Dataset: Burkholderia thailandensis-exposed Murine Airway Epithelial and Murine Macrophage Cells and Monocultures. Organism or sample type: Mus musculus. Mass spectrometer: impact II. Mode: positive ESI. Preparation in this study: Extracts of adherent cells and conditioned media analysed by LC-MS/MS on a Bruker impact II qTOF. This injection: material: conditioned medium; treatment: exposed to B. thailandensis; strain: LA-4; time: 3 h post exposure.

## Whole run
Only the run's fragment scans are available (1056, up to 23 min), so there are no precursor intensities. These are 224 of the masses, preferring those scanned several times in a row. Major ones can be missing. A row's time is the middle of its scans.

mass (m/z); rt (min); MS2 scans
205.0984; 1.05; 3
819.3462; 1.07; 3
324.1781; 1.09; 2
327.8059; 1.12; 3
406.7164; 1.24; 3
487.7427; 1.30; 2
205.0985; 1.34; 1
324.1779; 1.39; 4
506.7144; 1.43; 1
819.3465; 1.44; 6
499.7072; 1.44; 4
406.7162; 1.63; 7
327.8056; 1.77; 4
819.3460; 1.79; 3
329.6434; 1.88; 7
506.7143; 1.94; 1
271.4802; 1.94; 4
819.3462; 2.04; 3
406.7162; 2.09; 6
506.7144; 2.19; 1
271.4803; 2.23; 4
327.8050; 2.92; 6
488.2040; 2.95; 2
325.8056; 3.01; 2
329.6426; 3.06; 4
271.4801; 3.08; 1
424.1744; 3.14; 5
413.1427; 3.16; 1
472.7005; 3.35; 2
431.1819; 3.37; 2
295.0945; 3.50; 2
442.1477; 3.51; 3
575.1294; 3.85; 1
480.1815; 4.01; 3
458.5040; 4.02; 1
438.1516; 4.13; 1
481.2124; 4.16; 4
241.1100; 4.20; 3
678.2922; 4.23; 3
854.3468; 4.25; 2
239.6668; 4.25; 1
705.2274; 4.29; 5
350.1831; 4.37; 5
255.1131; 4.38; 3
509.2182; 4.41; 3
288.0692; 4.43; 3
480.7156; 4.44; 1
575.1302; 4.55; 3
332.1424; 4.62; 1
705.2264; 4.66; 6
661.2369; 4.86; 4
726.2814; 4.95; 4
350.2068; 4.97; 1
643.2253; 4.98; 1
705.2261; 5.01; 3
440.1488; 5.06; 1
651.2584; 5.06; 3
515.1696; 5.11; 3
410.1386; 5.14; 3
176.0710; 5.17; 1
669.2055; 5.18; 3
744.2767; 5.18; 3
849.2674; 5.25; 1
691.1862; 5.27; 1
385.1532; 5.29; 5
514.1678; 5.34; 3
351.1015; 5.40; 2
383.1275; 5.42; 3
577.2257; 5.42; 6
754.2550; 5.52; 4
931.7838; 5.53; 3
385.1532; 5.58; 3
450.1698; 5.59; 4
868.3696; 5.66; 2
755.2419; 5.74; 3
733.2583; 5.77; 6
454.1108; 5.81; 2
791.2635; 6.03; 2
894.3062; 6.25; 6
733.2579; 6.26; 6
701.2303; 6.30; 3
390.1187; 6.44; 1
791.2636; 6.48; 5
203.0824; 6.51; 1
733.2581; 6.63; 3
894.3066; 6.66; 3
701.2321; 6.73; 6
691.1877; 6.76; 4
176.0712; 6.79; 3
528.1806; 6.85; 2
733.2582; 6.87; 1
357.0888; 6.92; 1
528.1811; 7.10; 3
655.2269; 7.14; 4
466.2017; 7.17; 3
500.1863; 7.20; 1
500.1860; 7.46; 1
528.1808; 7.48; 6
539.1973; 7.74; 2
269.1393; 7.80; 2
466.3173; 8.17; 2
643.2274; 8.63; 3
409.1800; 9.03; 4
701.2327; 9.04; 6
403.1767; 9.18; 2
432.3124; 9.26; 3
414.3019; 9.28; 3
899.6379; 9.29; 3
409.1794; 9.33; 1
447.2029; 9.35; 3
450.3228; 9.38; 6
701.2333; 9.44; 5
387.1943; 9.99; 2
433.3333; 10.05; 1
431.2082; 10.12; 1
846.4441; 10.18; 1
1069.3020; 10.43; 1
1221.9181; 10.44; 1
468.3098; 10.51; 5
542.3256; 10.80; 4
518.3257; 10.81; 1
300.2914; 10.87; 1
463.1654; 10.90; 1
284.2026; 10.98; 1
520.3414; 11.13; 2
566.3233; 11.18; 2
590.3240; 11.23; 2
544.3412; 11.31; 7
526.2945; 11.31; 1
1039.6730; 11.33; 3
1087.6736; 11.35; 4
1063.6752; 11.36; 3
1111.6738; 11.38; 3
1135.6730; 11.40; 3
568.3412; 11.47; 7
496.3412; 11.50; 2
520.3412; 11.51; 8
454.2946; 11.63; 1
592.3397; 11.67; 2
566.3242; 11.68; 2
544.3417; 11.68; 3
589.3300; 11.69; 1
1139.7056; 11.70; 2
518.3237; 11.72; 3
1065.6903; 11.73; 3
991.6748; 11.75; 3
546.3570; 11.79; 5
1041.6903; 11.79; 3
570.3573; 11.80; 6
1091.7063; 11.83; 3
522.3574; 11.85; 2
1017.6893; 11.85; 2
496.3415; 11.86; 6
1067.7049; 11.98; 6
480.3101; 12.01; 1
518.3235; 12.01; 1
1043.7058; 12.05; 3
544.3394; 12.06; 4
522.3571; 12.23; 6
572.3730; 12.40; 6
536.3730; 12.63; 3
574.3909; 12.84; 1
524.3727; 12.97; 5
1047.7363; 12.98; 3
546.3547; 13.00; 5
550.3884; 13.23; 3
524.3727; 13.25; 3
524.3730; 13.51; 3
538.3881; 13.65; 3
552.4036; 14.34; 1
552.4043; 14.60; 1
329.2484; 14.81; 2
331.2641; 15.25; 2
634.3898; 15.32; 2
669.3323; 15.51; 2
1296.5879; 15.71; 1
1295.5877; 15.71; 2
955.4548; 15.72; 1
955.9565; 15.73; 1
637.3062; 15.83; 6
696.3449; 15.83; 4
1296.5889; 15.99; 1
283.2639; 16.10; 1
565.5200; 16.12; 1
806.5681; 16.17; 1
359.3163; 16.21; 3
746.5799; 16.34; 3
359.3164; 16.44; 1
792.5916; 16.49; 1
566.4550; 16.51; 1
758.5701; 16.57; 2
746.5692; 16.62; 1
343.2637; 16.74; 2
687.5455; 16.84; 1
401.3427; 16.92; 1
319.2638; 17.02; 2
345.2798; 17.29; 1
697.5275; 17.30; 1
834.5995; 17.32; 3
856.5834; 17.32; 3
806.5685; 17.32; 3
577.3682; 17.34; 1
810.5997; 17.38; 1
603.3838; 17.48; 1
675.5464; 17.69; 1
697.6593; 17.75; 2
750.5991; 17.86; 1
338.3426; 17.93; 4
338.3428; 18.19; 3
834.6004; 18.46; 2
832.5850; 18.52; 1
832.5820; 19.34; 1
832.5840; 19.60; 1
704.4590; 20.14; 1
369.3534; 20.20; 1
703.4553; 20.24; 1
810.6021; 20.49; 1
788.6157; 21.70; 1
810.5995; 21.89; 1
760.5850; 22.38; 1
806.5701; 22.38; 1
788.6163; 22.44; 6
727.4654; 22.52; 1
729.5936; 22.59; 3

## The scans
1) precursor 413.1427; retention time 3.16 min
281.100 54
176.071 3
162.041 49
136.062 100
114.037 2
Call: [M+H]+ of C15H20N6O8, probably N6-Threonylcarbamoyladenosine, CC(O)C(NC(=O)Nc1ncnc2c1ncn2C1OC(CO)C(O)C1O)C(=O)O. Likely class: Purine nucleosides.
Chance of each structure for C15H20N6O8 [M+H]+:
  N6-Threonylcarbamoyladenosine, CC(O)C(NC(=O)Nc1ncnc2c1ncn2C1OC(CO)C(O)C1O)C(=O)O: 0.76
  other: 0.24

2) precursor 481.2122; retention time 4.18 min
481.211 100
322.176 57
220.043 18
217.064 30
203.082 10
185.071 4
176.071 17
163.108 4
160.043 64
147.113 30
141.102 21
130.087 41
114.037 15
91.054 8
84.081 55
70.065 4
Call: [M+H]+ of C22H32N4O6S; best candidate, uncertain: penicilloyl polylysine, CC1(C)SC(C(NC(=O)Cc2ccccc2)C(=O)NCCCCC(N)C(=O)O)NC1C(=O)O.
Peak assignments:
  481.211 = C22H33N4O6S+ precursor
  220.043 = C11H10NO2S+
  203.082 = C11H11N2O2+
  176.071 = C10H10NO2+
  163.108 = C6H15N2O3+
  160.043 = C6H10NO2S+
  147.113 = C6H15N2O2+
  141.102 = C7H13N2O+
  130.087 = C6H12NO2+
  114.037 = C5H8NS+
  91.054 = C7H7+
  84.081 = C5H10N+
  70.065 = C4H8N+
Chance of each structure for C22H32N4O6S [M+H]+:
  penicilloyl polylysine, CC1(C)SC(C(NC(=O)Cc2ccccc2)C(=O)NCCCCC(N)C(=O)O)NC1C(=O)O: 0.62
  other: 0.38

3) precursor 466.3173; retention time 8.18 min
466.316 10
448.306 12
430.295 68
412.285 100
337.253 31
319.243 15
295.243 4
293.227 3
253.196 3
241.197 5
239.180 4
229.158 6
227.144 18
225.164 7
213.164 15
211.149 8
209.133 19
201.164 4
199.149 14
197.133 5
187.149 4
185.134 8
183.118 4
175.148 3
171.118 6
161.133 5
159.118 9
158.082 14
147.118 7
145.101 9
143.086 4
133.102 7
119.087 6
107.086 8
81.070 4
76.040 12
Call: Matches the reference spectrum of glycocholic acid. Formula C26H43NO6, ion [M+H]+, structure CC(CCC(=O)NCC(=O)O)C1CCC2C3C(O)CC4CC(O)CCC4(C)C3CC(O)C12C. Stereochemistry is not determined.
Peak assignments:
  466.316 = C26H44NO6+ precursor
  412.285 = C23H40O6+•
  337.253 = C24H33O+
  319.243 = C24H31+
  241.197 = C18H25+
  227.144 = C16H19O+
  225.164 = C17H21+
  213.164 = C16H21+
  211.149 = C16H19+
  209.133 = C16H17+
  201.164 = C15H21+
  199.149 = C15H19+
  187.149 = C14H19+
  185.134 = C14H17+
  183.118 = C14H15+
  171.118 = C13H15+
  161.133 = C12H17+
  159.118 = C12H15+
  158.082 = C7H12NO3+ (*C(C)CCC(=O)NCC(=O)O)
  147.118 = C11H15+
  145.101 = C11H13+
  133.102 = C10H13+
  119.087 = C9H11+
  107.086 = C8H11+
  81.070 = C6H9+
  76.040 = C2H6NO2+

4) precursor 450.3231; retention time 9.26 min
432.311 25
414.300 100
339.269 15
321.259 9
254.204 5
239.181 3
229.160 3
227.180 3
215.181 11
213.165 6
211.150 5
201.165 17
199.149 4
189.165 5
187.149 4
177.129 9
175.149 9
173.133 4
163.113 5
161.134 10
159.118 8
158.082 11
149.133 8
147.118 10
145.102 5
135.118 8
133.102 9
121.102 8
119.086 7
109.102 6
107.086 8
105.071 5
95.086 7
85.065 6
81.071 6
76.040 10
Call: Neutral formula C26H43NO5 ([M+H]+); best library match Glycoursodeoxycholic acid, SMILES CC(CCC(=O)NCC(=O)O)C1CCC2C3C(O)CC4CC(O)CCC4(C)C3CCC12C. Ambiguous: glycodeoxycholic acid (CC(CCC(=O)NCC(=O)O)C1CCC2C3CCC4CC(O)CCC4(C)C3CC(O)C12C) fits too.
Peak assignments:
  432.311 = C26H42NO4+ (H2O lost)
  339.269 = C24H35O+
  321.259 = C24H33+
  239.181 = C18H23+
  229.160 = C16H21O+
  227.180 = C17H23+
  215.181 = C16H23+
  213.165 = C16H21+
  211.150 = C16H19+
  201.165 = C15H21+
  199.149 = C15H19+
  189.165 = C14H21+
  187.149 = C14H19+
  177.129 = C12H17O+
  175.149 = C13H19+
  173.133 = C13H17+
  163.113 = C11H15O+
  161.134 = C12H17+
  159.118 = C12H15+
  158.082 = C7H12NO3+
  149.133 = C11H17+
  147.118 = C11H15+
  145.102 = C11H13+
  135.118 = C10H15+
  133.102 = C10H13+
  121.102 = C9H13+
  119.086 = C9H11+
  109.102 = C8H13+
  107.086 = C8H11+
  105.071 = C8H9+
  95.086 = C7H11+
  85.065 = C5H9O+
  81.071 = C6H9+
  76.040 = C2H6NO2+

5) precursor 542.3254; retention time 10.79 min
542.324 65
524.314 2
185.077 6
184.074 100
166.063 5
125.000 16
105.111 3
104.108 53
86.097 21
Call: Fragments are those of a lysophosphatidylcholine. Mass fits LPC 20:5, C28H48NO7P, as [M+H]+.
Peak assignments:
  542.324 = C28H49NO7P+ precursor
  184.074 = C5H15NO4P+
  166.063 = C5H13NO3P+
  125.000 = C2H6O4P+
  104.108 = C5H14NO+
  86.097 = C5H12N+

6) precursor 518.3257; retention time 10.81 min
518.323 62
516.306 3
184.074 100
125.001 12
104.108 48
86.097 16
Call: lysophosphatidylcholine; LPC 18:3; C26H48NO7P; [M+H]+. The chain is known only by its carbons and double bonds.
Peak assignments:
  518.323 = C26H49NO7P+ precursor
  184.074 = C5H15NO4P+
  125.001 = C2H6O4P+
  104.108 = C5H14NO+
  86.097 = C5H12N+

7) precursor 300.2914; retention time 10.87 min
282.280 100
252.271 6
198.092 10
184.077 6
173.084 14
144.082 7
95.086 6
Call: A weak lead: SPB 18:1;O2, C18H37NO2, [M+H]+.
Peak assignments:
  282.280 = C18H36NO+ (H2O lost)
  252.271 = C17H34N+ (CH4O2 lost)
  95.086 = C7H11+

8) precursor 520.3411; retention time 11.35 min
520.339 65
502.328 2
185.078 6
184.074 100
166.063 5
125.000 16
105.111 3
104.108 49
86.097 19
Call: lysophosphatidylcholine; LPC 18:2; C26H50NO7P; [M+H]+. Double-bond position and branching are not determined.
Peak assignments:
  520.339 = C26H51NO7P+ precursor
  184.074 = C5H15NO4P+
  166.063 = C5H13NO3P+
  125.000 = C2H6O4P+
  104.108 = C5H14NO+
  86.097 = C5H12N+

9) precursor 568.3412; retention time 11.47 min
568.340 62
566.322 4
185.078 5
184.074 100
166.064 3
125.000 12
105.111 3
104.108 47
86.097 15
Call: lysophosphatidylcholine; LPC 22:6; C30H50NO7P; [M+H]+.
Peak assignments:
  568.340 = C30H51NO7P+ precursor
  184.074 = C5H15NO4P+
  125.000 = C2H6O4P+
  104.108 = C5H14NO+
  86.097 = C5H12N+

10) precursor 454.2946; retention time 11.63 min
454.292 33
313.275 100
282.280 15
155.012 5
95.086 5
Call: A weak lead: LPE 16:0, C21H44NO7P, [M+H]+.
Peak assignments:
  454.292 = C21H45NO7P+ precursor
  313.275 = C19H37O3+ (C2H8NO4P lost)
  282.280 = C18H36NO+ (C3H9O6P lost)
  155.012 = C3H8O5P+
  95.086 = C7H11+

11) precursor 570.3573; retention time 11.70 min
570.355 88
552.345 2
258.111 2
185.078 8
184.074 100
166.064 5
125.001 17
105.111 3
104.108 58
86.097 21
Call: Level 3: LPC 22:5 | C30H52NO7P | [M+H]+.
Peak assignments:
  570.355 = C30H53NO7P+ precursor
  184.074 = C5H15NO4P+
  166.064 = C5H13NO3P+
  125.001 = C2H6O4P+
  104.108 = C5H14NO+
  86.097 = C5H12N+

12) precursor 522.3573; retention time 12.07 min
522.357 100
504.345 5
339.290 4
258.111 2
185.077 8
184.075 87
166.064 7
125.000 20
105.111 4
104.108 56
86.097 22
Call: [M+H]+ of LPC 18:1, C26H52NO7P (rule-based lipid annotation). Double-bond position and branching are not determined.
Peak assignments:
  522.357 = C26H53NO7P+ precursor
  504.345 = C26H51NO6P+ (H2O lost)
  339.290 = C21H39O3+ (C5H14NO4P lost)
  184.075 = C5H15NO4P+
  166.064 = C5H13NO3P+
  125.000 = C2H6O4P+
  104.108 = C5H14NO+
  86.097 = C5H12N+

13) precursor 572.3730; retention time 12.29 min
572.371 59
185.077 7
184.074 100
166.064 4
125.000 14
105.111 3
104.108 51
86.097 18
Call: [M+H]+ of LPC 22:4, C30H54NO7P (rule-based lipid annotation). Double-bond position and branching are not determined.
Peak assignments:
  572.371 = C30H55NO7P+ precursor
  184.074 = C5H15NO4P+
  166.064 = C5H13NO3P+
  125.000 = C2H6O4P+
  104.108 = C5H14NO+
  86.097 = C5H12N+

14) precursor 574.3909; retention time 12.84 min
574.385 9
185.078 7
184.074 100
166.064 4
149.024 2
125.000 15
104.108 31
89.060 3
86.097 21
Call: [M+H]+ of LPC 22:3, C30H56NO7P (rule-based lipid annotation). Double-bond position and branching are not determined.
Peak assignments:
  574.385 = C30H57NO7P+ precursor
  184.074 = C5H15NO4P+
  125.000 = C2H6O4P+
  104.108 = C5H14NO+
  86.097 = C5H12N+

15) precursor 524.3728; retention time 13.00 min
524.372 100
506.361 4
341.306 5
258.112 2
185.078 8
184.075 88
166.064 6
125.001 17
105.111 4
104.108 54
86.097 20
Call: Lipid: LPC 18:0 (C26H54NO7P, [M+H]+). Branching and the place of the chain on the backbone are not determined.
Peak assignments:
  524.372 = C26H55NO7P+ precursor
  341.306 = C21H41O3+ (C5H14NO4P lost)
  184.075 = C5H15NO4P+
  166.064 = C5H13NO3P+
  125.001 = C2H6O4P+
  104.108 = C5H14NO+
  86.097 = C5H12N+

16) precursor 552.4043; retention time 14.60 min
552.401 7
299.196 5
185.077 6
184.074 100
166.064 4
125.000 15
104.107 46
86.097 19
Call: lysophosphatidylcholine; LPC 20:0; C28H58NO7P; [M+H]+. The spectrum gives chain length, not branching or attachment site.
Peak assignments:
  552.401 = C28H59NO7P+ precursor
  184.074 = C5H15NO4P+
  166.064 = C5H13NO3P+
  125.000 = C2H6O4P+
  104.107 = C5H14NO+
  86.097 = C5H12N+

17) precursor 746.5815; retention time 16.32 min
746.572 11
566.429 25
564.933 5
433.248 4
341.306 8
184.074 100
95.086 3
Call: Likely the lipid SM 35:3;O3 (C40H77N2O7P, [M+NH4]+). This scan alone may not settle the call.
Peak assignments:
  433.248 = C20H38N2O6P+
  341.306 = C21H41O3+
  184.074 = C5H15NO4P+

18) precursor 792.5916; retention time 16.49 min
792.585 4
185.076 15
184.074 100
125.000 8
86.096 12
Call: Likely the lipid PC O-38:6 (C46H82NO7P, [M+H]+).
Peak assignments:
  792.585 = C46H83NO7P+ precursor
  184.074 = C5H15NO4P+
  125.000 = C2H6O4P+
  86.096 = C5H12N+

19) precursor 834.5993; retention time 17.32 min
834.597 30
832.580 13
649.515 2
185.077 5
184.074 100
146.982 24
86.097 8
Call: [M+H]+ of PC 40:6, C48H84NO8P.
Peak assignments:
  834.597 = C48H85NO8P+ precursor
  184.074 = C5H15NO4P+
  86.097 = C5H12N+

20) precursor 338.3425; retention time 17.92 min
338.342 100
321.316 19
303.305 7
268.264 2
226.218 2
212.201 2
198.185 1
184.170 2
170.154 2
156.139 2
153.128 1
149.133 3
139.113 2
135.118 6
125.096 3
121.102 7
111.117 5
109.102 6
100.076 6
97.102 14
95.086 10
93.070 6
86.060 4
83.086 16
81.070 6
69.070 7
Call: Level 3: C22H43NO | [M+H]+ | FA 22:1 amide or isomer. Double-bond position and branching are not determined. Belongs to fatty acid amide.
Peak assignments:
  338.342 = C22H44NO+ precursor
  321.316 = C22H41O+ (NH3 lost)
  303.305 = C22H39+ (H2O + NH3 lost)
  149.133 = C11H17+
  135.118 = C10H15+
  121.102 = C9H13+
  111.117 = C8H15+
  109.102 = C8H13+
  100.076 = C5H10NO+
  97.102 = C7H13+
  95.086 = C7H11+
  93.070 = C7H9+
  83.086 = C6H11+
  81.070 = C6H9+
  69.070 = C5H9+

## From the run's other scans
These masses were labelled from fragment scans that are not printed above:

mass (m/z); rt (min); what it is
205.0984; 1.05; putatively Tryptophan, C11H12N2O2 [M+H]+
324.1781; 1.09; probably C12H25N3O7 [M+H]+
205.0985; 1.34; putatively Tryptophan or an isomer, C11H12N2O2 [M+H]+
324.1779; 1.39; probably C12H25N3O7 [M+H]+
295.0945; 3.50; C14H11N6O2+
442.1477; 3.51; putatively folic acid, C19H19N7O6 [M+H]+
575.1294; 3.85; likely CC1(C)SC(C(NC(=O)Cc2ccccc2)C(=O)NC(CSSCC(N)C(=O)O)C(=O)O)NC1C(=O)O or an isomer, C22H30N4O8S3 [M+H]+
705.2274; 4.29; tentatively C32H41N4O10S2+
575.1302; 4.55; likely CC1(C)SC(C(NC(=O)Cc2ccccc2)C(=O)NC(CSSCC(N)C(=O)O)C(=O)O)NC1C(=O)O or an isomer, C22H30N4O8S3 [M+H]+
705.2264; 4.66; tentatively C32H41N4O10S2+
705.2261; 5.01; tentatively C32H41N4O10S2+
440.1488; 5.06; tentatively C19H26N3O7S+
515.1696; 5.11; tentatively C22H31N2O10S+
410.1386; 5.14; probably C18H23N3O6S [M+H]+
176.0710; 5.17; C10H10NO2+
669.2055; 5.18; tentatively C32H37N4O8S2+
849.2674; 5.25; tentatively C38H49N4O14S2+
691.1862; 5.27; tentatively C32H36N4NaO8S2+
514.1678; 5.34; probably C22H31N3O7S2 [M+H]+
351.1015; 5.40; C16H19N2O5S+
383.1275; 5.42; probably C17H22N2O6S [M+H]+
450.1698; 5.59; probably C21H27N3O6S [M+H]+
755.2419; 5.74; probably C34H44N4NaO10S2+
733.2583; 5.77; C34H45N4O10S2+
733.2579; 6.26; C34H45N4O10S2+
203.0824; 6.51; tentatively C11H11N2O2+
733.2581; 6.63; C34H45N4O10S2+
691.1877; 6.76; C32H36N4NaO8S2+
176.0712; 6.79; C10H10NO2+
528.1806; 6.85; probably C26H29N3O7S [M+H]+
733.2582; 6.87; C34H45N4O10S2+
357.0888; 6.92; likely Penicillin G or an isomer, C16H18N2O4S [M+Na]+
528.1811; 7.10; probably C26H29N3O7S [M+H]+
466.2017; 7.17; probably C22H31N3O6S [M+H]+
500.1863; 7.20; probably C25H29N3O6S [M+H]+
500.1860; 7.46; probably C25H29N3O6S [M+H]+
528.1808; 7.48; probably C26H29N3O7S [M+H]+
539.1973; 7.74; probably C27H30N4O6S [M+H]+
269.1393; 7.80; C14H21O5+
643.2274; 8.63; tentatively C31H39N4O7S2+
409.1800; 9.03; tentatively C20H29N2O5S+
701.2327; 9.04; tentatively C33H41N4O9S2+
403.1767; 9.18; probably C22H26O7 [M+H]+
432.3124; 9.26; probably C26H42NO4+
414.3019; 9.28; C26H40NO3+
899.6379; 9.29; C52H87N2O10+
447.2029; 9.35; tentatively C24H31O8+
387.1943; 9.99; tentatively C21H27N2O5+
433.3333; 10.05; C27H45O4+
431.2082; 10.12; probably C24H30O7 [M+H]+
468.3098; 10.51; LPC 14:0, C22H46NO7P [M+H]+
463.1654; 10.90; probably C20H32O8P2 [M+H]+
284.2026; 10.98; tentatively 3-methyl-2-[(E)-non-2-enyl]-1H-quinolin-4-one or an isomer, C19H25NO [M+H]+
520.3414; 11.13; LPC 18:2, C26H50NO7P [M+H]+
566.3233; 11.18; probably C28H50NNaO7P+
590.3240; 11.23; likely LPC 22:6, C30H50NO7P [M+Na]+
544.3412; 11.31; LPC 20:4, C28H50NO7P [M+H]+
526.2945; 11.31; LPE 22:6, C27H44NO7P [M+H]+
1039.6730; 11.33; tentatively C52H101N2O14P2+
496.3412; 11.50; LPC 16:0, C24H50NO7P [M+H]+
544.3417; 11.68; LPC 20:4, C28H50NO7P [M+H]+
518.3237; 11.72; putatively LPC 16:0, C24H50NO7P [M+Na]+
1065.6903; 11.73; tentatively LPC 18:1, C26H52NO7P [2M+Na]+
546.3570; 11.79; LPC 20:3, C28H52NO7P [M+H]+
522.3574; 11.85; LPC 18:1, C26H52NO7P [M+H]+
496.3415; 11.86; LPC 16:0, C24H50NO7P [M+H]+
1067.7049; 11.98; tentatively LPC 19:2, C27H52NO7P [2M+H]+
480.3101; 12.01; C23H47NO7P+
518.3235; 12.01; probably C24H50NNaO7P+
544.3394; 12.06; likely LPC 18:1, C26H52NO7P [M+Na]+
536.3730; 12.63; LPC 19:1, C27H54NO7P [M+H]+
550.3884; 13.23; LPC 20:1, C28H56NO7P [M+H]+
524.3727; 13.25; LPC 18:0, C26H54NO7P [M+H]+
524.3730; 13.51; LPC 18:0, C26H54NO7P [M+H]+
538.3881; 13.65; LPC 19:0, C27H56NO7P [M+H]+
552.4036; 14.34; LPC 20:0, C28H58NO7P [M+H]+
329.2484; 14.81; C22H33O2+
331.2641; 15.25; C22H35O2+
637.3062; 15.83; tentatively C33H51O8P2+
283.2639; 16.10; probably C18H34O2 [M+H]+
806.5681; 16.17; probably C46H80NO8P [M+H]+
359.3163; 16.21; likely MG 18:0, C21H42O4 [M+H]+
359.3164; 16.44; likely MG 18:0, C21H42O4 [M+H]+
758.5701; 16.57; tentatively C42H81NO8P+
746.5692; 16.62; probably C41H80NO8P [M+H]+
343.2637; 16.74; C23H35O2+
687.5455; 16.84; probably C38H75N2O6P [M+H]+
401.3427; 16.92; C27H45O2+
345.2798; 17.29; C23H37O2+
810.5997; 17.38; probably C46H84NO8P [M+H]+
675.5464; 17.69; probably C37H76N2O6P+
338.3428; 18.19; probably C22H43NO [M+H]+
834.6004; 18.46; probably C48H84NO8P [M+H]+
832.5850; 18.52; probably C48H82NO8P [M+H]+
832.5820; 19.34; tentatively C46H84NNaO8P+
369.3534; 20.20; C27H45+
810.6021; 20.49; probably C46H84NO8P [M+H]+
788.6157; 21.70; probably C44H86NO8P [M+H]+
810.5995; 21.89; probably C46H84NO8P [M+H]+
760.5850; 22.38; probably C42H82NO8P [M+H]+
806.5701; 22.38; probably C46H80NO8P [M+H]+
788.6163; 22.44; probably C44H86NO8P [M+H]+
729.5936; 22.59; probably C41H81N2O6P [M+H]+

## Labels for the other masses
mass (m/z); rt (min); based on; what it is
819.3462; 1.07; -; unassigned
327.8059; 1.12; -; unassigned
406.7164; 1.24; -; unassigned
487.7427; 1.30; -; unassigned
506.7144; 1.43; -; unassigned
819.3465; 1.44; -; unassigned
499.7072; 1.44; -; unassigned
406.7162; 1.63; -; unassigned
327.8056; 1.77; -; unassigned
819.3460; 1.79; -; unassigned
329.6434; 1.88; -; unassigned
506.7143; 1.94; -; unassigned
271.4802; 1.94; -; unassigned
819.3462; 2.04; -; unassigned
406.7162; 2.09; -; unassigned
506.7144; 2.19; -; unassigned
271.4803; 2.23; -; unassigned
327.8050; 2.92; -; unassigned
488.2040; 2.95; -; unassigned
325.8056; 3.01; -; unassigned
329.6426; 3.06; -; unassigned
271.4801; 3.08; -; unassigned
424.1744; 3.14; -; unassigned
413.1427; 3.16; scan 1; likely N6-Threonylcarbamoyladenosine, C15H20N6O8 [M+H]+
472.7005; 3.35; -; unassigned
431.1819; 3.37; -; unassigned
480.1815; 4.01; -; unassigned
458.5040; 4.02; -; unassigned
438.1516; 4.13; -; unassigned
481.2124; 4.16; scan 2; tentatively penicilloyl polylysine, C22H32N4O6S [M+H]+
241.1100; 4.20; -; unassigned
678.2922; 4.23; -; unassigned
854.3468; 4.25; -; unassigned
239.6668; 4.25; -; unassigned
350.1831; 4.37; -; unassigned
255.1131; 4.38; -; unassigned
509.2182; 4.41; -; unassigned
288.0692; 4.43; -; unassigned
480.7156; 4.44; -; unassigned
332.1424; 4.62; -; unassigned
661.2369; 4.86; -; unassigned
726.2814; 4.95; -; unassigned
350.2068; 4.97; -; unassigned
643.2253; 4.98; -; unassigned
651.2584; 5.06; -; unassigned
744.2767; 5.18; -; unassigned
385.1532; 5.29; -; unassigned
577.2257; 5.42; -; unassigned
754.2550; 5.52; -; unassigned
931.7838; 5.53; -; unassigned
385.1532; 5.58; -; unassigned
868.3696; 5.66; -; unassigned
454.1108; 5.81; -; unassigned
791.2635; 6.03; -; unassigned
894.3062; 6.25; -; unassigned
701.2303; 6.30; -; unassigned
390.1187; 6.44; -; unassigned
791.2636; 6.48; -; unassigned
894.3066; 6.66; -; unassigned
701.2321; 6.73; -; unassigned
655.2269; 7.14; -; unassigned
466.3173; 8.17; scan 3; putatively glycocholic acid, C26H43NO6 [M+H]+
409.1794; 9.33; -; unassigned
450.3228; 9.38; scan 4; putatively Glycoursodeoxycholic acid or an isomer, C26H43NO5 [M+H]+
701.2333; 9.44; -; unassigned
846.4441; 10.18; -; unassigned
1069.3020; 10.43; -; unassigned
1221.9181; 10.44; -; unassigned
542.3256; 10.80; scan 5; LPC 20:5, C28H48NO7P [M+H]+
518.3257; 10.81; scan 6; LPC 18:3, C26H48NO7P [M+H]+
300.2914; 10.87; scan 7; tentatively SPB 18:1;O2, C18H37NO2 [M+H]+
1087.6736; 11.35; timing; probably [2M+H]+ of the molecule that gives 544.3412 (LPC 20:4)
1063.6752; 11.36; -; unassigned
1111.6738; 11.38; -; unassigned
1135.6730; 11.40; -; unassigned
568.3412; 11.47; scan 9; LPC 22:6, C30H50NO7P [M+H]+
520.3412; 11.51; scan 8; LPC 18:2, C26H50NO7P [M+H]+
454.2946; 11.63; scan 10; tentatively LPE 16:0, C21H44NO7P [M+H]+
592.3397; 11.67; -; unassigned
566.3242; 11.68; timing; probably [M+Na]+ of the molecule that gives 544.3417 (LPC 20:4)
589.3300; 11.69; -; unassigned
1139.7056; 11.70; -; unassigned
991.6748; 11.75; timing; probably [2M+H]+ of the molecule that gives 518.3237 (putatively LPC 16:0)
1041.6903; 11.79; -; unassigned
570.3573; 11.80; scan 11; LPC 22:5, C30H52NO7P [M+H]+
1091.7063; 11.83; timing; probably [2M+H]+ of the molecule that gives 546.3570 (LPC 20:3)
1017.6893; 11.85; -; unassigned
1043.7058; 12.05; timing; probably [2M+H]+ of the molecule that gives 544.3394 (likely LPC 18:1)
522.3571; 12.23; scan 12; LPC 18:1, C26H52NO7P [M+H]+
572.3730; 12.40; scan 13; LPC 22:4, C30H54NO7P [M+H]+
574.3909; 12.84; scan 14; LPC 22:3, C30H56NO7P [M+H]+
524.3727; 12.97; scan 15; LPC 18:0, C26H54NO7P [M+H]+
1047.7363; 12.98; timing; probably [2M+H]+ of the molecule that gives 524.3727 (LPC 18:0)
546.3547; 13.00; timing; probably [M+Na]+ of the molecule that gives 524.3727 (LPC 18:0)
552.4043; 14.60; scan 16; LPC 20:0, C28H58NO7P [M+H]+
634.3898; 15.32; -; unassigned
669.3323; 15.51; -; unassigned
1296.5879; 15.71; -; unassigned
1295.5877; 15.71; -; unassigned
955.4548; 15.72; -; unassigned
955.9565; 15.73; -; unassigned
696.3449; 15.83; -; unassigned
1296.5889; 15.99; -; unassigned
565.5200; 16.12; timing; probably [2M+H]+ of the molecule that gives 283.2639 (C18H34O2)
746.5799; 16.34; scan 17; likely SM 35:3;O3, C40H77N2O7P [M+NH4]+
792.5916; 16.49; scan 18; likely PC O-38:6, C46H82NO7P [M+H]+
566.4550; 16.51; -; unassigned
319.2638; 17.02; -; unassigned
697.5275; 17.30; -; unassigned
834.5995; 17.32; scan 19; PC 40:6, C48H84NO8P [M+H]+
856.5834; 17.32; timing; probably [M+Na]+ of the molecule that gives 834.5995 (PC 40:6)
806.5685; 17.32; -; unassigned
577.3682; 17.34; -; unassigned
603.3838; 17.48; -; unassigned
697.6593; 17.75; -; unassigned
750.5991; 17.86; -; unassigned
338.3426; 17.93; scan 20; tentatively FA 22:1 amide or an isomer, C22H43NO [M+H]+, usually a lab contaminant
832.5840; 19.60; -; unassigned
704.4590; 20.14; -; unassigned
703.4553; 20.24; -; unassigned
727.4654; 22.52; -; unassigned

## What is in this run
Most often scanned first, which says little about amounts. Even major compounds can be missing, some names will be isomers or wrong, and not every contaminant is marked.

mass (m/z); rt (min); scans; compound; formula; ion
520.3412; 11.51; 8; LPC 18:2; C26H50NO7P; [M+H]+
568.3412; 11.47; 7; LPC 22:6; C30H50NO7P; [M+H]+
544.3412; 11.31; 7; LPC 20:4; C28H50NO7P; [M+H]+
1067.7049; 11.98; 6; tentatively LPC 19:2; C27H52NO7P; [2M+H]+
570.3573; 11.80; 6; LPC 22:5; C30H52NO7P; [M+H]+
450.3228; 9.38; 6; putatively Glycoursodeoxycholic acid or an isomer; C26H43NO5; [M+H]+
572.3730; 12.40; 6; LPC 22:4; C30H54NO7P; [M+H]+
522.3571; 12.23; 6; LPC 18:1; C26H52NO7P; [M+H]+
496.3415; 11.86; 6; LPC 16:0; C24H50NO7P; [M+H]+
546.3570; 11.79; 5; LPC 20:3; C28H52NO7P; [M+H]+
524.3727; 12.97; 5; LPC 18:0; C26H54NO7P; [M+H]+
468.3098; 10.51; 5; LPC 14:0; C22H46NO7P; [M+H]+
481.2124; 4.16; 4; tentatively penicilloyl polylysine; C22H32N4O6S; [M+H]+
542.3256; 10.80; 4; LPC 20:5; C28H48NO7P; [M+H]+
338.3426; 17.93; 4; tentatively FA 22:1 amide or an isomer, usually a lab contaminant; C22H43NO; [M+H]+
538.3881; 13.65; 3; LPC 19:0; C27H56NO7P; [M+H]+
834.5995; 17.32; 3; PC 40:6; C48H84NO8P; [M+H]+
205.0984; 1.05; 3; putatively Tryptophan; C11H12N2O2; [M+H]+
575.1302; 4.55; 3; likely CC1(C)SC(C(NC(=O)Cc2ccccc2)C(=O)NC(CSSCC(N)C(=O)O)C(=O)O)NC1C(=O)O or an isomer; C22H30N4O8S3; [M+H]+
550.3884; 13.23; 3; LPC 20:1; C28H56NO7P; [M+H]+
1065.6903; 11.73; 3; tentatively LPC 18:1; C26H52NO7P; [2M+Na]+
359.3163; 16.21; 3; likely MG 18:0; C21H42O4; [M+H]+
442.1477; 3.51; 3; putatively folic acid; C19H19N7O6; [M+H]+
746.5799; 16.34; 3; likely SM 35:3;O3; C40H77N2O7P; [M+NH4]+
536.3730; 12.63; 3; LPC 19:1; C27H54NO7P; [M+H]+
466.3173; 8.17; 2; putatively glycocholic acid; C26H43NO6; [M+H]+
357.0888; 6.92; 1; likely Penicillin G or an isomer; C16H18N2O4S; [M+Na]+
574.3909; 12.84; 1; LPC 22:3; C30H56NO7P; [M+H]+
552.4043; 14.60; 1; LPC 20:0; C28H58NO7P; [M+H]+
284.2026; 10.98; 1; tentatively 3-methyl-2-[(E)-non-2-enyl]-1H-quinolin-4-one or an isomer; C19H25NO; [M+H]+
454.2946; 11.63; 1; tentatively LPE 16:0; C21H44NO7P; [M+H]+
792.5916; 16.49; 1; likely PC O-38:6; C46H82NO7P; [M+H]+
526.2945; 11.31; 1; LPE 22:6; C27H44NO7P; [M+H]+
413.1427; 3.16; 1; likely N6-Threonylcarbamoyladenosine; C15H20N6O8; [M+H]+
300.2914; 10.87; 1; tentatively SPB 18:1;O2; C18H37NO2; [M+H]+
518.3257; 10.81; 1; LPC 18:3; C26H48NO7P; [M+H]+